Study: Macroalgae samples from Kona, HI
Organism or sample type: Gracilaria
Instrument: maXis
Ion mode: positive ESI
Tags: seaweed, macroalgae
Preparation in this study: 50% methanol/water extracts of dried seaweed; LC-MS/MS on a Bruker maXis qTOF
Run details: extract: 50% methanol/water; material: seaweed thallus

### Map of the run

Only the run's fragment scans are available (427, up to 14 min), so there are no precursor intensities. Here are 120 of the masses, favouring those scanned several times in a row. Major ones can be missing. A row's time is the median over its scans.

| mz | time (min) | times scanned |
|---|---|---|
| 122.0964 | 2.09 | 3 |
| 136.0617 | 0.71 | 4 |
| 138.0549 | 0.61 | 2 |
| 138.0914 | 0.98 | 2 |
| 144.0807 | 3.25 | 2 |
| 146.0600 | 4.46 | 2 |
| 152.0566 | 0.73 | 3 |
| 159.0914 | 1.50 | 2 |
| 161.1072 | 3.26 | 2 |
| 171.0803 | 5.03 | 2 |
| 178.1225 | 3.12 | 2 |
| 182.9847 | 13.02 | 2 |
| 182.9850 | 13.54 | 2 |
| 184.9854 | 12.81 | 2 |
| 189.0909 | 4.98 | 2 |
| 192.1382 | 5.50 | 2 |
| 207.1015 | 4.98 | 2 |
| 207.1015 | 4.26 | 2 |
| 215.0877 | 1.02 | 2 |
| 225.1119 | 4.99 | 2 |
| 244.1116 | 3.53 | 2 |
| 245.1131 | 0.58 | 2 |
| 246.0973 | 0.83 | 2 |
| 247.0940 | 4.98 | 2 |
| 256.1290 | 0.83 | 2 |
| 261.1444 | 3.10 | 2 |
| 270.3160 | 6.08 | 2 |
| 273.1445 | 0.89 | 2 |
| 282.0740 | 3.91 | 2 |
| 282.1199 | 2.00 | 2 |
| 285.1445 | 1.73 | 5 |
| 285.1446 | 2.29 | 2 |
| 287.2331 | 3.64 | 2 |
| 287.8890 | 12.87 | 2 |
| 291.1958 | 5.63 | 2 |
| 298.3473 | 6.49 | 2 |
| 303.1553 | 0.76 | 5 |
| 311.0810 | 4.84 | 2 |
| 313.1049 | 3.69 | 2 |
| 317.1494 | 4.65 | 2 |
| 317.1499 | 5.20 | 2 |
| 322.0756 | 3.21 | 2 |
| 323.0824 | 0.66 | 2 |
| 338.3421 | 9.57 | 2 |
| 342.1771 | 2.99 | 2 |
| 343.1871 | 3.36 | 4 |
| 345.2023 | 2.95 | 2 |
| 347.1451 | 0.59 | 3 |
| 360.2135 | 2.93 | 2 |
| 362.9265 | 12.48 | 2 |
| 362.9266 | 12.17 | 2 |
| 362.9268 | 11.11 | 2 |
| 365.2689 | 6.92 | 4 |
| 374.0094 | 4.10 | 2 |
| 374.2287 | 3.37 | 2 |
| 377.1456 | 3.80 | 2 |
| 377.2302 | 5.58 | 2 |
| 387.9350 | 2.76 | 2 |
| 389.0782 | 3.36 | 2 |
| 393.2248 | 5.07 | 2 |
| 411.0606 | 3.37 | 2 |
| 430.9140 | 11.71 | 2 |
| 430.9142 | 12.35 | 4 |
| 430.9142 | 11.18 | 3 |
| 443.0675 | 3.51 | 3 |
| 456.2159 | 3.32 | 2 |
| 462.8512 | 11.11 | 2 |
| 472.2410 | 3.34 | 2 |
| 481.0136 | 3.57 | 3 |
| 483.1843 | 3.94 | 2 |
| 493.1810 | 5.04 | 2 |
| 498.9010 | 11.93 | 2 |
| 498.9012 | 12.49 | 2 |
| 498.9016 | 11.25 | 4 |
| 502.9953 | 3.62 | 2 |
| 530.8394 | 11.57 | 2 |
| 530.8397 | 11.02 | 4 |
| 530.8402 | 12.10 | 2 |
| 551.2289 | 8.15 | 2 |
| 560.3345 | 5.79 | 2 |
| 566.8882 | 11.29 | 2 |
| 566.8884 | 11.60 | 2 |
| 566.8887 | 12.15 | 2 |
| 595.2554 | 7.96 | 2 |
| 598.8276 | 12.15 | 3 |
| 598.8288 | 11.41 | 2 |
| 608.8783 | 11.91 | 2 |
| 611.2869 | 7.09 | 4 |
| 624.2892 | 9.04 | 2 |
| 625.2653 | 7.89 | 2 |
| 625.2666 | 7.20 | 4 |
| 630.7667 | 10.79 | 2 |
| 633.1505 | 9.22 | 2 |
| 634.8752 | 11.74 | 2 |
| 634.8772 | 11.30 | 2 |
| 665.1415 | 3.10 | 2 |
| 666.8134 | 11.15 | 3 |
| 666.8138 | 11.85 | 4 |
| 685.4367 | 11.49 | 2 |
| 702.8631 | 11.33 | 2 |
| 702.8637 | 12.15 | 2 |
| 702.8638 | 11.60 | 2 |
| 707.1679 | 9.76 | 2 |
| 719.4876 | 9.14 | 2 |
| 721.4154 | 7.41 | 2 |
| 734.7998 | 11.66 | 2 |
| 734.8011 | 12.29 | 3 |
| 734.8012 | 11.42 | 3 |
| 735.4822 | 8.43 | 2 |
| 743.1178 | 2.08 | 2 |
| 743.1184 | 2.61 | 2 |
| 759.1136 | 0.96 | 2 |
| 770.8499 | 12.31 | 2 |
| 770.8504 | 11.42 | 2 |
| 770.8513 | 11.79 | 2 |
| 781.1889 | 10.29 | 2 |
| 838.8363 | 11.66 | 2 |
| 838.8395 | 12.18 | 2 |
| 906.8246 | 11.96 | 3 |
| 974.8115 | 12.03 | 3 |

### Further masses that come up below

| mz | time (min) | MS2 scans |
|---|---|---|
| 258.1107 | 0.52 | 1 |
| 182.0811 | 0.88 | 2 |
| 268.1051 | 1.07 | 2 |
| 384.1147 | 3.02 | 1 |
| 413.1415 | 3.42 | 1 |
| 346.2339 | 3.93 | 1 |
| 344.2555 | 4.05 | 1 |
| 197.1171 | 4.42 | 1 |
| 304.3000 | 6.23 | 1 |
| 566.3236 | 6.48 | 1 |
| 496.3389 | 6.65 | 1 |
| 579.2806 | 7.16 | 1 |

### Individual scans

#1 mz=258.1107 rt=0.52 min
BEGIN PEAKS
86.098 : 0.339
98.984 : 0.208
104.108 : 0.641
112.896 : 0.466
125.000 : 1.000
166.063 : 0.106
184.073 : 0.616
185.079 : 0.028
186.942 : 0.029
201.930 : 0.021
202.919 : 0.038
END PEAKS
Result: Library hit: Glycero-3-phosphocholine; C8H20NO6P; [M+H]+; C[N+](C)(C)CCOP(=O)([O-])OCC(O)CO. No standard was run, so an isomer is possible. Class: Glycerophospholipids.
Annotated peaks: 98.984 H4O4P+ (C8H17NO2 lost); 104.108 C5H14NO+ choline; 125.000 C2H6O4P+ (C6H15NO2 lost); 166.063 C5H13NO3P+ (*P(=O)([O-])OCC[N+](C)(C)C); 184.073 C5H15NO4P+ phosphocholine head group

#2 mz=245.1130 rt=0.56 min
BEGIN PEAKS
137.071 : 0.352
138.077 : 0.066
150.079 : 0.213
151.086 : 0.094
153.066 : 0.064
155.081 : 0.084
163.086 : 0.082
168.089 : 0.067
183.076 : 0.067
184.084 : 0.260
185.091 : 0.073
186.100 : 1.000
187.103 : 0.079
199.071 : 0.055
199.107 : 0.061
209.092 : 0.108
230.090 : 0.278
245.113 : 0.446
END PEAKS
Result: Likely Palythine, COC1=C(NCC(=O)O)CC(O)(CO)CC1=N (C10H16N2O5, [M+H]+). Confidence 0.81.
Ranked candidates for C10H16N2O5 [M+H]+: Palythine, COC1=C(NCC(=O)O)CC(O)(CO)CC1=N, p=81%; other, p=19%
Annotated peaks: 137.071 C7H9N2O+ (C3H8O4 lost); 150.079 C8H10N2O+•; 151.086 C8H11N2O+ (C2H6O4 lost); 153.066 C7H9N2O2+ (C3H8O3 lost); 155.081 C7H11N2O2+ (C3H6O3 lost); 163.086 C9H11N2O+; 183.076 C8H11N2O3+ (C2H6O2 lost); 184.084 C8H12N2O3+•; 199.071 C8H11N2O4+ (C2H6O lost); 199.107 C9H15N2O3+ (CH2O2 lost); 209.092 C10H13N2O3+ (2 H2O lost); 230.090 C9H14N2O5+•; 245.113 precursor

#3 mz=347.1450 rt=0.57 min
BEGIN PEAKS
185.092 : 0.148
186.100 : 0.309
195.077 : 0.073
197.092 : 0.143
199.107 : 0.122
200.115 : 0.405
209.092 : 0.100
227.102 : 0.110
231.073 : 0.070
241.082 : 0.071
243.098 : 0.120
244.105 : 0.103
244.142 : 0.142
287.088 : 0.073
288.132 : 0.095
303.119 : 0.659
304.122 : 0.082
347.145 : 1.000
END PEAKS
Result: [M+H]+ of C14H22N2O8. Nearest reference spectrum Porphyra-334, COC1=C(NC(C(=O)O)C(C)O)CC(O)(CO)CC1=NCC(=O)O; the fit is partial, so an isomer is as likely. Class: Organic acids and derivatives > Carboxylic acids and derivatives.
Annotated peaks: 185.092 C8H13N2O3+ (C6H10O5 lost); 195.077 C9H11N2O3+ (C5H12O5 lost); 197.092 C9H13N2O3+ (C5H10O5 lost); 199.107 C9H15N2O3+ (C5H8O5 lost); 209.092 C10H13N2O3+ (C4H10O5 lost); 227.102 C10H15N2O4+ (C4H8O4 lost); 241.082 C10H13N2O5+ (C4H10O3 lost); 243.098 C10H15N2O5+ (C4H8O3 lost); 244.105 C10H16N2O5+•; 287.088 C11H15N2O7+ (C3H8O lost); 288.132 C12H20N2O6+•; 303.119 C12H19N2O7+ (C2H4O lost); 347.145 precursor

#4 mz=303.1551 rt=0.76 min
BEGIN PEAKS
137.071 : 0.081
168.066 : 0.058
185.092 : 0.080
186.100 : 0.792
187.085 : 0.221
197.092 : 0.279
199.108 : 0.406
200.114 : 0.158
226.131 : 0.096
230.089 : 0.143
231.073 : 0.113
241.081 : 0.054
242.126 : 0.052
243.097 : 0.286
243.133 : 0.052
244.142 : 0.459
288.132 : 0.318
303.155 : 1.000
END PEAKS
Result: [M+H]+ of C13H22N2O6; a weak lead is COC1=C(NCC(C)O)CC(O)(CO)CC1=NCC(=O)O or something close to it. Confidence 0.52.
Annotated peaks: 137.071 C7H9N2O+ (C6H14O5 lost); 168.066 C8H10NO3+ (C5H13NO3 lost); 185.092 C8H13N2O3+ (C5H10O3 lost); 197.092 C9H13N2O3+ (C4H10O3 lost); 199.108 C9H15N2O3+ (C4H8O3 lost); 226.131 C11H18N2O3+•; 230.089 C9H14N2O5+•; 231.073 C9H13NO6+•; 241.081 C10H13N2O5+; 243.097 C10H15N2O5+ (C3H8O lost); 243.133 C11H19N2O4+ (C2H4O2 lost); 288.132 C12H20N2O6+•; 303.155 precursor

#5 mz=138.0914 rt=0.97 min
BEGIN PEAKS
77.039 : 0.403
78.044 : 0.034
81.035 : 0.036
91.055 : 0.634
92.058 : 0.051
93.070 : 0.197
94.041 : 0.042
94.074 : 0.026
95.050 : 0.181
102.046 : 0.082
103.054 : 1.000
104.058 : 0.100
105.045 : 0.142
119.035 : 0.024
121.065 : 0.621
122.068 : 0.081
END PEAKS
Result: Neutral formula C8H11NO ([M+H]+); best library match Tyramine, SMILES NCCc1ccc(O)cc1.
Annotated peaks: 77.039 C6H5+ phenyl; 91.055 C7H7+ benzyl/tropylium; 93.070 C7H9+ (CH3NO lost); 95.050 C6H7O+ (C2H5N lost); 103.054 C8H7+ (H2O + NH3 lost); 121.065 C8H9O+ (NH3 lost)

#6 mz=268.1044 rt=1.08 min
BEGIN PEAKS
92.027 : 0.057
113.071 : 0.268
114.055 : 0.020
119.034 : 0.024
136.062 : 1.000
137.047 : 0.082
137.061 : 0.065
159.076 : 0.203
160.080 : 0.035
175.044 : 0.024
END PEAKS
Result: Likely Adenosine, Nc1ncnc2c1ncn2C1OC(CO)C(O)C1O (C10H13N5O4, [M+H]+). Confidence 0.78.
Ranked candidates for C10H13N5O4 [M+H]+: Adenosine, Nc1ncnc2c1ncn2C1OC(CO)C(O)C1O, p=78%; other, p=22%
Annotated peaks: 113.071 C5H9N2O+ (C5H5N3O3 lost); 136.062 C5H6N5+ protonated adenine; 137.047 C5H5N4O+ (C5H9NO3 lost); 159.076 C6H11N2O3+ (C4H3N3O lost)

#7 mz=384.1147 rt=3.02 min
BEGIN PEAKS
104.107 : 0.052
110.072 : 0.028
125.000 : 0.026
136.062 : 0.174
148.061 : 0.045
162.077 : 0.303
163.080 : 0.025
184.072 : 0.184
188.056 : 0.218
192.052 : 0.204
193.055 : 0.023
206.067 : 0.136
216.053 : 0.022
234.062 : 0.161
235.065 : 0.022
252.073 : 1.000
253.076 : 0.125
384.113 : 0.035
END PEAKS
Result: [M+H]+, C14H17N5O8, O=C(O)CC(Nc1ncnc2c1ncn2C1OC(CO)C(O)C1O)C(=O)O, S-N6-succinyladenosine [level 2].
Annotated peaks: 136.062 C5H6N5+ protonated adenine; 192.052 C7H6N5O2+ (C7H12O6 lost); 206.067 C8H8N5O2+ (C6H10O6 lost); 234.062 C9H8N5O3+ (C5H10O5 lost); 252.073 C9H10N5O4+ (*n1cnc2c(NC(CC(=O)O)C(=O)O)ncnc21); 384.113 precursor

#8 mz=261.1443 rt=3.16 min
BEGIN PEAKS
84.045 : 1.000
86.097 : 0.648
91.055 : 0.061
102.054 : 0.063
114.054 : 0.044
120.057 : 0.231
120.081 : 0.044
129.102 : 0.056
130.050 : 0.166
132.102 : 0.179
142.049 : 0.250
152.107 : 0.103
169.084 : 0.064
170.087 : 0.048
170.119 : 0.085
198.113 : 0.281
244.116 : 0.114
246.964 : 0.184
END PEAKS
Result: Tentative: gamma-Glutamylleucine (C11H20N2O5, [M+H]+), O=C(CCC(N)C(=O)O)NC(CC(C)C)C(=O)O, or a close isomer. Belongs to Organic acids and derivatives / Carboxylic acids and derivatives.
Annotated peaks: 84.045 C4H6NO+ (C7H15NO4 lost); 86.097 C5H12N+ (C6H9NO5 lost); 130.050 C5H8NO3+ (C6H13NO2 lost); 132.102 C6H14NO2+ (C5H7NO3 lost); 142.049 C6H8NO3+ (C5H13NO2 lost); 152.107 C9H14NO+ (C2H7NO4 lost); 198.113 C10H16NO3+ (CH5NO2 lost)

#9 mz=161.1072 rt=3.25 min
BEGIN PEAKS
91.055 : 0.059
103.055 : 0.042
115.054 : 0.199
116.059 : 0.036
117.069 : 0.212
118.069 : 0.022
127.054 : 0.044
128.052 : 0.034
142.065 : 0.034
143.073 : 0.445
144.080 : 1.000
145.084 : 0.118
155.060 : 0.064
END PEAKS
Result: Likely Tryptamine, NCCc1c[nH]c2ccccc12 (C10H12N2, [M+H]+). Confidence 0.83. Likely class: Indoles and derivatives.
Ranked candidates for C10H12N2 [M+H]+: Tryptamine, NCCc1c[nH]c2ccccc12, p=83%; other, p=17%
Annotated peaks: 91.055 C7H7+ (C3H6N2 lost); 103.055 C8H7+ (C2H6N2 lost); 115.054 C9H7+ (CH6N2 lost); 143.073 C10H9N+•; 144.080 C10H10N+ (NH3 lost)

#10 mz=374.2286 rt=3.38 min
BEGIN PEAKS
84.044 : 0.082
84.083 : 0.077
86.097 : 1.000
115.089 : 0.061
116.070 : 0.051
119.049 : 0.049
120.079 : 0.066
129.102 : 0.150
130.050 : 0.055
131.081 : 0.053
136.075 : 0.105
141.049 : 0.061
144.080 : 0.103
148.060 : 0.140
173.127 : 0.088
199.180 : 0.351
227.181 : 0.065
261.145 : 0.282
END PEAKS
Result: [M+H]+ of C17H31N3O6; a weak lead is Ile-Ile-Glu, CCC(C)C(N)C(=O)NC(C(=O)NC(CCC(=O)O)C(=O)O)C(C)CC or something close to it. Confidence 0.51.
Ranked candidates for C17H31N3O6 [M+H]+: Ile-Ile-Glu, CCC(C)C(N)C(=O)NC(C(=O)NC(CCC(=O)O)C(=O)O)C(C)CC, p=16%; Leu-Leu-Glu, CC(C)CC(N)C(=O)NC(CC(C)C)C(=O)NC(CCC(=O)O)C(=O)O, p=10%; Ile-Leu-Glu, CCC(C)C(N)C(=O)NC(CC(C)C)C(=O)NC(CCC(=O)O)C(=O)O, p=7%; Leu-Ile-Glu, CCC(C)C(NC(=O)C(N)CC(C)C)C(=O)NC(CCC(=O)O)C(=O)O, p=5%; other, p=62%
Annotated peaks: 84.044 C4H6NO+; 86.097 C5H12N+; 116.070 C5H10NO2+; 119.049 C8H7O+; 129.102 C6H13N2O+; 130.050 C5H8NO3+; 131.081 C5H11N2O2+; 136.075 C8H10NO+; 144.080 C10H10N+; 148.060 C5H10NO4+; 199.180 C11H23N2O+ (C6H9NO5 lost); 261.145 C11H21N2O5+ (C6H11NO lost)

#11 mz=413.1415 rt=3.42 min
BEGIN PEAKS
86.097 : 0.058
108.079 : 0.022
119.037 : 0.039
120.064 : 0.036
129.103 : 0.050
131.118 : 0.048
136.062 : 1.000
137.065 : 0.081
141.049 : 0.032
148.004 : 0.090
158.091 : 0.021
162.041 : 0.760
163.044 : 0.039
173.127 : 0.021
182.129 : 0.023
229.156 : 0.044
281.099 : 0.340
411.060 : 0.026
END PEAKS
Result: Formula C15H20N6O8, ion [M+H]+. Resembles N6-Threonylcarbamoyladenosine (CC(O)C(NC(=O)Nc1ncnc2c1ncn2C1OC(CO)C(O)C1O)C(=O)O) but not peak for peak; possibly an isomer.
Annotated peaks: 136.062 C5H6N5+; 162.041 C6H4N5O+; 281.099 C10H13N6O4+ (C5H8O4 lost)

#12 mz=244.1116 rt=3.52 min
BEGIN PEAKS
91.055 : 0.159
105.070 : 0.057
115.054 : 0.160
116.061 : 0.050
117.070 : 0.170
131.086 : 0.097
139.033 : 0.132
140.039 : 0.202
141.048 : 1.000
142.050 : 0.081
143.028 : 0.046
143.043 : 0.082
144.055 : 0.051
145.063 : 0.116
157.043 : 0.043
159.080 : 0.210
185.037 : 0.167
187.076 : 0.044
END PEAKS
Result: Likely S-methyl-ergothioneine, CSc1ncc(CC(C(=O)[O-])[N+](C)(C)C)[nH]1 (C10H17N3O2S, [M+H]+). Confidence 0.82.
Annotated peaks: 91.055 C7H7+ (C3H11N3O2S lost); 105.070 C8H9+ (C2H9N3O2S lost); 115.054 C9H7+; 117.070 C9H9+; 139.033 C6H7N2S+ (C4H11NO2 lost); 140.039 C6H8N2S+•; 141.048 C6H9N2S+ (C4H9NO2 lost); 143.028 C5H7N2OS+ (C5H11NO lost); 144.055 C8H6N3+; 145.063 C8H7N3+•; 157.043 C6H9N2OS+ (C4H9NO lost); 185.037 C7H9N2O2S+ (C3H9N lost)

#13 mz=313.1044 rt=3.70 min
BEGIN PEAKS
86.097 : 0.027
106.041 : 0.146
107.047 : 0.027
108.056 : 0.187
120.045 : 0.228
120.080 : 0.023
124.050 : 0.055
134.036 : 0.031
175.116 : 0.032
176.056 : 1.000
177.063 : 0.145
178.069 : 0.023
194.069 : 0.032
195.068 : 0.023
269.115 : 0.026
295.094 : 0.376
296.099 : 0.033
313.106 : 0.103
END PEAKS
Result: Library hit: Pteroic acid; C14H12N6O3; [M+H]+; c12nc(CNc3ccc(C(=O)O)cc3)cnc1[nH]c(N)nc2=O.
Annotated peaks: 106.041 C7H6O+•; 108.056 C5H6N3+; 120.045 C7H6NO+ (C7H7N5O2 lost); 176.056 C7H6N5O+ (*Cc1cnc2[nH]c(N)nc(=O)c2n1); 269.115 C13H13N6O+ (CO2 lost); 295.094 C14H11N6O2+ (H2O lost); 313.106 precursor

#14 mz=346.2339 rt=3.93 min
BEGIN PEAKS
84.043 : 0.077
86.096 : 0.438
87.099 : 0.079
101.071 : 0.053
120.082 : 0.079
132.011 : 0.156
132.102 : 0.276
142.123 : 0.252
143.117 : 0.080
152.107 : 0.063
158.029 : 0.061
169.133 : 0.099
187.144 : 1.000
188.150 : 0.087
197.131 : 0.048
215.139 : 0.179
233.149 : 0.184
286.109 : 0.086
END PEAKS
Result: [M+H]+ of C16H31N3O5; a weak lead is Thr-Leu-Ile, CCC(C)C(NC(=O)C(CC(C)C)NC(=O)C(N)C(C)O)C(=O)O or something close to it. Confidence 0.52. Likely class: Polypeptides.
Annotated peaks: 86.096 C5H12N+; 101.071 C4H9N2O+; 132.102 C6H14NO2+; 142.123 C8H16NO+; 143.117 C7H15N2O+; 152.107 C9H14NO+ (C7H18N2O4 lost); 169.133 C9H17N2O+ (C7H15NO4 lost); 187.144 C9H19N2O2+ (C7H13NO3 lost); 215.139 C10H19N2O3+ (C6H13NO2 lost); 233.149 C10H21N2O4+ (C6H11NO lost)

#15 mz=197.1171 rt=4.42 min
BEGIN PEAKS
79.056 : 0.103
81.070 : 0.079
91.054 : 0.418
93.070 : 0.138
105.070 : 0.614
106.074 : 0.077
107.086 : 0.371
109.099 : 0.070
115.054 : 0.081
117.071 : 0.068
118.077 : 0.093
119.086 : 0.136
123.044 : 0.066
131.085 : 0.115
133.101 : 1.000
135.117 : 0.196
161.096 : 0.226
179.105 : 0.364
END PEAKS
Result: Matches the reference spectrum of Loliolide. Formula C11H16O3, ion [M+H]+, structure CC1(C)CC(O)CC2(C)OC(=O)C=C12. (Benzofurans).
Annotated peaks: 81.070 C6H9+ (C5H8O3 lost); 91.054 C7H7+ (C4H10O3 lost); 93.070 C7H9+ (C4H8O3 lost); 105.070 C8H9+ (C3H8O3 lost); 107.086 C8H11+ (C3H6O3 lost); 115.054 C9H7+; 119.086 C9H11+ (C2H6O3 lost); 123.044 C7H7O2+ (C4H10O lost); 131.085 C10H11+; 133.101 C10H13+ (CH2O2 + H2O lost); 135.117 C10H15+ (CH2O3 lost); 161.096 C11H13O+ (2 H2O lost)

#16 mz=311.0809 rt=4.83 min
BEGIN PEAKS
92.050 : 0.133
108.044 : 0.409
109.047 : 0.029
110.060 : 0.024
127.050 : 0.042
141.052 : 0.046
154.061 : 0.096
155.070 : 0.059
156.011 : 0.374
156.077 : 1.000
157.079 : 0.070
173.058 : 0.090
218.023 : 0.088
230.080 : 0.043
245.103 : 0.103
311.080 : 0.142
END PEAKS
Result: Likely Sulfadimethoxine, COc1cc(NS(=O)(=O)c2ccc(N)cc2)nc(OC)n1 (C12H14N4O4S, [M+H]+). Confidence 0.79. Likely class: Benzene and substituted derivatives.
Ranked candidates for C12H14N4O4S [M+H]+: Sulfadimethoxine, COc1cc(NS(=O)(=O)c2ccc(N)cc2)nc(OC)n1, p=79%; sulphamoprine, COc1cc(OC)nc(NS(=O)(=O)c2ccc(N)cc2)n1, p=9%; Sulfadoxine, COc1ncnc(NS(=O)(=O)c2ccc(N)cc2)c1OC, p=5%; other, p=7%
Annotated peaks: 92.050 C6H6N+ (*c1ccc(N)cc1); 108.044 C6H6NO+; 127.050 C5H7N2O2+ (C7H8N2O2S lost); 154.061 C6H8N3O2+ (*Nc1cc(OC)nc(OC)n1); 155.070 C8H11O3+ (C4H4N4OS lost); 156.011 C6H6NO2S+ (*S(=O)(=O)c1ccc(N)cc1); 156.077 C6H10N3O2+ (*Nc1cc(OC)nc(OC)n1); 218.023 C6H8N3O4S+ (*S(=O)(=O)Nc1cc(OC)nc(OC)n1); 245.103 C12H13N4O2+ (H2O2S lost); 311.080 precursor

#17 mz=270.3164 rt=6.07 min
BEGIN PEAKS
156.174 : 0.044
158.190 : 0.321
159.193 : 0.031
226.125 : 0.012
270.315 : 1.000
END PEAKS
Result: Likely Dimethyldioctylammonium, CCCCCCCC[N+](C)(C)CCCCCCCC (C18H40N, [M]+). Confidence 0.83.
Ranked candidates for C18H40N [M]+: Dimethyldioctylammonium, CCCCCCCC[N+](C)(C)CCCCCCCC, p=83%; other, p=17%
Annotated peaks: 156.174 C10H22N+ (C8H18 lost); 158.190 C10H24N+ (C8H16 lost); 270.315 precursor

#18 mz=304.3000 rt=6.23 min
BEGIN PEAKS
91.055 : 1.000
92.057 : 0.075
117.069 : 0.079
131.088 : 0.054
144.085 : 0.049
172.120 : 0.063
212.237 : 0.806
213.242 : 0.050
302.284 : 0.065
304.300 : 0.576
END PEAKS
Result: Benzododecinium, CCCCCCCCCCCC[N+](C)(C)Cc1ccccc1 or a close isomer (C21H38N, [M]+). Confidence 0.94.
Annotated peaks: 91.055 C7H7+; 117.069 C9H9+; 212.237 C14H30N+ (C7H8 lost); 304.300 precursor

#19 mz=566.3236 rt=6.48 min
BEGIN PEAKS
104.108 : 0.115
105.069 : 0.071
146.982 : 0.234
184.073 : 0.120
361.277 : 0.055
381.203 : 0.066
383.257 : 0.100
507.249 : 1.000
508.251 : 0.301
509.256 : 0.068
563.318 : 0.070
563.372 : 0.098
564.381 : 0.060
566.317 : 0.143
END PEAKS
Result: Probably LPC 20:4, C28H50NO7P, as [M+Na]+. Confidence 0.84.
Annotated peaks: 105.069 C8H9+; 146.982 C2H5NaO4P+; 507.249 C25H41NaO7P+ (C3H9N lost); 566.317 precursor

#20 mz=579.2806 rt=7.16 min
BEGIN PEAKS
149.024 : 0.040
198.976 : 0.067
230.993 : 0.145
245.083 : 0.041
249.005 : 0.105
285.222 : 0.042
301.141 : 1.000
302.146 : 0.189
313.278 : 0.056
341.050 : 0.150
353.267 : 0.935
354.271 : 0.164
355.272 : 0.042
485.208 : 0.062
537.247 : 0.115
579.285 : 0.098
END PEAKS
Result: Tentatively the lipid SQMG 16:0 (C25H48O11S, [M+Na]+). A better scan would help confirm this. Confidence 0.69.
Annotated peaks: 245.083 C9H18NaO4S+; 285.222 C20H29O+; 353.267 C19H38NaO4+; 579.285 precursor

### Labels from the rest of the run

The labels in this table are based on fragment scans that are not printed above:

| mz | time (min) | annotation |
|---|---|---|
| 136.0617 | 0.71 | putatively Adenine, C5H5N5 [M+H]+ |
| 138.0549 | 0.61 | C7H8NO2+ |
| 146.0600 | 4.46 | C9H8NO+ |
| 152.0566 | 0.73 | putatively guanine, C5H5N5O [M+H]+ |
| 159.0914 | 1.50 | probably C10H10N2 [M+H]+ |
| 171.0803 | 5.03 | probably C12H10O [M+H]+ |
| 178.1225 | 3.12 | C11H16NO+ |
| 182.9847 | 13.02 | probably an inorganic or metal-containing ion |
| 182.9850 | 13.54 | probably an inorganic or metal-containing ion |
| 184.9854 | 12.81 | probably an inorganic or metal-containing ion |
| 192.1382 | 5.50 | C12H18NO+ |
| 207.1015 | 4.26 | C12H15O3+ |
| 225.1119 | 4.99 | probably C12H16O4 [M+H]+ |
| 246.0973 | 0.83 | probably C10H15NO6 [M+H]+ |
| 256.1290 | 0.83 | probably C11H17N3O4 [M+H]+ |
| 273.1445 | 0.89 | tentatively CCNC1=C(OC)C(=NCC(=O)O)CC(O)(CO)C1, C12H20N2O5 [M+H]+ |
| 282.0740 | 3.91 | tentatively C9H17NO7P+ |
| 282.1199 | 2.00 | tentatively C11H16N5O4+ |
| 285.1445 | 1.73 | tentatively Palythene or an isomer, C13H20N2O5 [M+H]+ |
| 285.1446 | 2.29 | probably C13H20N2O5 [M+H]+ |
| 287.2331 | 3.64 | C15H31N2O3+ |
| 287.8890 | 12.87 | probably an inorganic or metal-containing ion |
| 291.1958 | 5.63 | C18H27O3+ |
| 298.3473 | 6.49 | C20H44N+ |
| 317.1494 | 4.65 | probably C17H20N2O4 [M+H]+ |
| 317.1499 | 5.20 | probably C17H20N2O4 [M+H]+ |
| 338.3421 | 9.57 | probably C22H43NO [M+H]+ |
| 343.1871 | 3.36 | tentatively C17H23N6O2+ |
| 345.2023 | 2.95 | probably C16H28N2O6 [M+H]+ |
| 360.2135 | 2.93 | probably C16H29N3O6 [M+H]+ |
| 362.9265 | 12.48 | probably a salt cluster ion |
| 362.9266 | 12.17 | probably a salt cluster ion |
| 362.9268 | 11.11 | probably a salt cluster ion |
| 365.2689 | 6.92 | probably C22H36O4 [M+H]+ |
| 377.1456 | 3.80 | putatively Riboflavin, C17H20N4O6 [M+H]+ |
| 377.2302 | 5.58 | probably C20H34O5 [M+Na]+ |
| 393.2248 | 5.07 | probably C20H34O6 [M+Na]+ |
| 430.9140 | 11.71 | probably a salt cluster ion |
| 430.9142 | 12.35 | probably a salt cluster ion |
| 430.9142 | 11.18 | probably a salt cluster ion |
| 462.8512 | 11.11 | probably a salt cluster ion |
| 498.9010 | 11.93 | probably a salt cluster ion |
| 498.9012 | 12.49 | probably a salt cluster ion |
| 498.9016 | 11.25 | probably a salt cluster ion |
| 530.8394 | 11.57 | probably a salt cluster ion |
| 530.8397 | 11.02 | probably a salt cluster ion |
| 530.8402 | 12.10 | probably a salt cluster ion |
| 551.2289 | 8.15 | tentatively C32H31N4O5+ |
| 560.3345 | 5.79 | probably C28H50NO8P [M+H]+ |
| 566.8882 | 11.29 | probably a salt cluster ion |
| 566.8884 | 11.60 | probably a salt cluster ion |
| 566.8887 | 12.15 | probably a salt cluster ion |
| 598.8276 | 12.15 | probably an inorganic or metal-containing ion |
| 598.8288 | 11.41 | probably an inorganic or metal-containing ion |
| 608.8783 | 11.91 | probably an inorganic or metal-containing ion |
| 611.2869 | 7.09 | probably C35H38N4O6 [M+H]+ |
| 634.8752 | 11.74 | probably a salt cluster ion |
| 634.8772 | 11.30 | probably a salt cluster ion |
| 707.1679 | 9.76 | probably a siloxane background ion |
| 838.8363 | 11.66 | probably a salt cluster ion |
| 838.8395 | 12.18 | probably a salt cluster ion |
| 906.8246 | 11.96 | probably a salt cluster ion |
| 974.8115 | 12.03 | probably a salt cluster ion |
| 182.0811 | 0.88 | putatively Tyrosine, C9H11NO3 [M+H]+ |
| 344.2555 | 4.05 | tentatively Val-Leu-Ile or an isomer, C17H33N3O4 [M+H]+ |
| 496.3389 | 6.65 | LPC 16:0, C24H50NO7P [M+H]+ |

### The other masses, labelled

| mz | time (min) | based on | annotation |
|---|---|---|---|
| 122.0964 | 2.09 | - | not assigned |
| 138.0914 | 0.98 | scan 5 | putatively Tyramine, C8H11NO [M+H]+ |
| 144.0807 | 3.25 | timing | probably [M+H-NH3]+ of the molecule that gives 161.1072 (likely Tryptamine) |
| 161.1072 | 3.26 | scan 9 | likely Tryptamine, C10H12N2 [M+H]+ |
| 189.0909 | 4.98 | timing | probably [M+H-2H2O]+ of the molecule that gives 225.1119 (C12H16O4) |
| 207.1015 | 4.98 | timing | probably [M+H-H2O]+ of the molecule that gives 225.1119 (C12H16O4) |
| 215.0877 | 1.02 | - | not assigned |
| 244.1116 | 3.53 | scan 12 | likely S-methyl-ergothioneine, C10H17N3O2S [M+H]+ |
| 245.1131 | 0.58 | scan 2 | likely Palythine, C10H16N2O5 [M+H]+ |
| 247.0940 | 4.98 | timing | probably [M+Na]+ of the molecule that gives 225.1119 (C12H16O4) |
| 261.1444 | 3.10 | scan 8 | tentatively gamma-Glutamylleucine or an isomer, C11H20N2O5 [M+H]+ |
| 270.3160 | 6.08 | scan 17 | likely Dimethyldioctylammonium, C18H40N [M]+, usually a lab contaminant |
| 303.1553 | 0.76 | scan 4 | tentatively COC1=C(NCC(C)O)CC(O)(CO)CC1=NCC(=O)O or an isomer, C13H22N2O6 [M+H]+ |
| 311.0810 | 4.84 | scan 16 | likely Sulfadimethoxine, C12H14N4O4S [M+H]+, often an added standard |
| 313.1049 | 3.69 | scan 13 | putatively Pteroic acid, C14H12N6O3 [M+H]+ |
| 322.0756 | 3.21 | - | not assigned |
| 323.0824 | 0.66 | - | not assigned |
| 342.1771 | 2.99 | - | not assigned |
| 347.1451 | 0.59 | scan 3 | tentatively Porphyra-334 or an isomer, C14H22N2O8 [M+H]+ |
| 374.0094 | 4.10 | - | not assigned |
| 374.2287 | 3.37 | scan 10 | tentatively Ile-Ile-Glu or an isomer, C17H31N3O6 [M+H]+ |
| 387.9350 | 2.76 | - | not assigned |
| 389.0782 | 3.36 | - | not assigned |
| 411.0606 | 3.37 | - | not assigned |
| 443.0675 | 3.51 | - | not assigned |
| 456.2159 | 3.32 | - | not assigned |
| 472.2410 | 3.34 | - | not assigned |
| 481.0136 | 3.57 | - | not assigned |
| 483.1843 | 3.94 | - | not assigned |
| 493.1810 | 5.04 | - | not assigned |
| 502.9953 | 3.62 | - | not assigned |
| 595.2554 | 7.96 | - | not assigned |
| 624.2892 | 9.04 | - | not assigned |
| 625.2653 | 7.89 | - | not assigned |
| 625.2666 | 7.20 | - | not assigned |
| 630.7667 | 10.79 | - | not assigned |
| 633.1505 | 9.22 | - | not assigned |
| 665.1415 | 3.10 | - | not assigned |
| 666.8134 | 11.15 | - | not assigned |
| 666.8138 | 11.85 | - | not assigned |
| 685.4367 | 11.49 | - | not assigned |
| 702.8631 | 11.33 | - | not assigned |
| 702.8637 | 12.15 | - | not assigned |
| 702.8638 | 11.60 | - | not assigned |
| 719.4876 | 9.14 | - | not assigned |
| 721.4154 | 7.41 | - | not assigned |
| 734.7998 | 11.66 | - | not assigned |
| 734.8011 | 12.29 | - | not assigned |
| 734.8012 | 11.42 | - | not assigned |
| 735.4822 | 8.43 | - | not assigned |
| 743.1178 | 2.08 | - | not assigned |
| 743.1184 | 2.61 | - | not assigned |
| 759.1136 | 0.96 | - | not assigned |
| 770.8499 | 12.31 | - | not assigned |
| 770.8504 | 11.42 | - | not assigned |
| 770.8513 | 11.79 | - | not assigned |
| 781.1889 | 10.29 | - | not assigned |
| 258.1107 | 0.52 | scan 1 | putatively Glycero-3-phosphocholine, C8H20NO6P [M+H]+ |
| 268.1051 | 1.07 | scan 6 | likely Adenosine, C10H13N5O4 [M+H]+ |
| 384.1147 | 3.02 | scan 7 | putatively S-N6-succinyladenosine, C14H17N5O8 [M+H]+ |
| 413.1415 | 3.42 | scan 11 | tentatively N6-Threonylcarbamoyladenosine or an isomer, C15H20N6O8 [M+H]+ |
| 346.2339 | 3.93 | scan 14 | tentatively Thr-Leu-Ile or an isomer, C16H31N3O5 [M+H]+ |
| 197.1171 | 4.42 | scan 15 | putatively Loliolide, C11H16O3 [M+H]+ |
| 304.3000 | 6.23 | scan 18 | Benzododecinium or an isomer, C21H38N [M]+, usually a lab contaminant |
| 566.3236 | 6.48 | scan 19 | likely LPC 20:4, C28H50NO7P [M+Na]+ |
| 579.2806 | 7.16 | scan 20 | tentatively SQMG 16:0, C25H48O11S [M+Na]+ |

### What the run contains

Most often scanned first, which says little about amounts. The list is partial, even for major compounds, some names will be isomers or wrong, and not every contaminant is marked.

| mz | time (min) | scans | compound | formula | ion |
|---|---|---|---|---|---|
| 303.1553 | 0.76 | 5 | tentatively COC1=C(NCC(C)O)CC(O)(CO)CC1=NCC(=O)O or an isomer | C13H22N2O6 | [M+H]+ |
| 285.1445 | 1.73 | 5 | tentatively Palythene or an isomer | C13H20N2O5 | [M+H]+ |
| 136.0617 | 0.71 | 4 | putatively Adenine | C5H5N5 | [M+H]+ |
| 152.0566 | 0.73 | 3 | putatively guanine | C5H5N5O | [M+H]+ |
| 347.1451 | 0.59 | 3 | tentatively Porphyra-334 or an isomer | C14H22N2O8 | [M+H]+ |
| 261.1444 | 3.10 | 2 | tentatively gamma-Glutamylleucine or an isomer | C11H20N2O5 | [M+H]+ |
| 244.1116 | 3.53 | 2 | likely S-methyl-ergothioneine | C10H17N3O2S | [M+H]+ |
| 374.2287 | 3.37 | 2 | tentatively Ile-Ile-Glu or an isomer | C17H31N3O6 | [M+H]+ |
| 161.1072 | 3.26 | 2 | likely Tryptamine | C10H12N2 | [M+H]+ |
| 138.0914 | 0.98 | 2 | putatively Tyramine | C8H11NO | [M+H]+ |
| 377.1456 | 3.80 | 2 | putatively Riboflavin | C17H20N4O6 | [M+H]+ |
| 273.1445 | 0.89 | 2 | tentatively CCNC1=C(OC)C(=NCC(=O)O)CC(O)(CO)C1 | C12H20N2O5 | [M+H]+ |
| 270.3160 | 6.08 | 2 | likely Dimethyldioctylammonium, usually a lab contaminant | C18H40N | [M]+ |
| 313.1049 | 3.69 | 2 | putatively Pteroic acid | C14H12N6O3 | [M+H]+ |
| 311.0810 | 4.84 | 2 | likely Sulfadimethoxine, often an added standard | C12H14N4O4S | [M+H]+ |
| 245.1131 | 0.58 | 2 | likely Palythine | C10H16N2O5 | [M+H]+ |
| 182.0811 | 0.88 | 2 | putatively Tyrosine | C9H11NO3 | [M+H]+ |
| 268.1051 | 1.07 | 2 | likely Adenosine | C10H13N5O4 | [M+H]+ |
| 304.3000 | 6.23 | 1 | Benzododecinium or an isomer, usually a lab contaminant | C21H38N | [M]+ |
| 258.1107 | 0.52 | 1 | putatively Glycero-3-phosphocholine | C8H20NO6P | [M+H]+ |
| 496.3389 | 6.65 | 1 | LPC 16:0 | C24H50NO7P | [M+H]+ |
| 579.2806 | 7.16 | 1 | tentatively SQMG 16:0 | C25H48O11S | [M+Na]+ |
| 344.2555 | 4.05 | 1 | tentatively Val-Leu-Ile or an isomer | C17H33N3O4 | [M+H]+ |
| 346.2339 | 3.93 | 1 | tentatively Thr-Leu-Ile or an isomer | C16H31N3O5 | [M+H]+ |
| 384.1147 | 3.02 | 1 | putatively S-N6-succinyladenosine | C14H17N5O8 | [M+H]+ |
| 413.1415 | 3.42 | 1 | tentatively N6-Threonylcarbamoyladenosine or an isomer | C15H20N6O8 | [M+H]+ |
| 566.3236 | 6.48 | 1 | likely LPC 20:4 | C28H50NO7P | [M+Na]+ |
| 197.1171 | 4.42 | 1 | putatively Loliolide | C11H16O3 | [M+H]+ |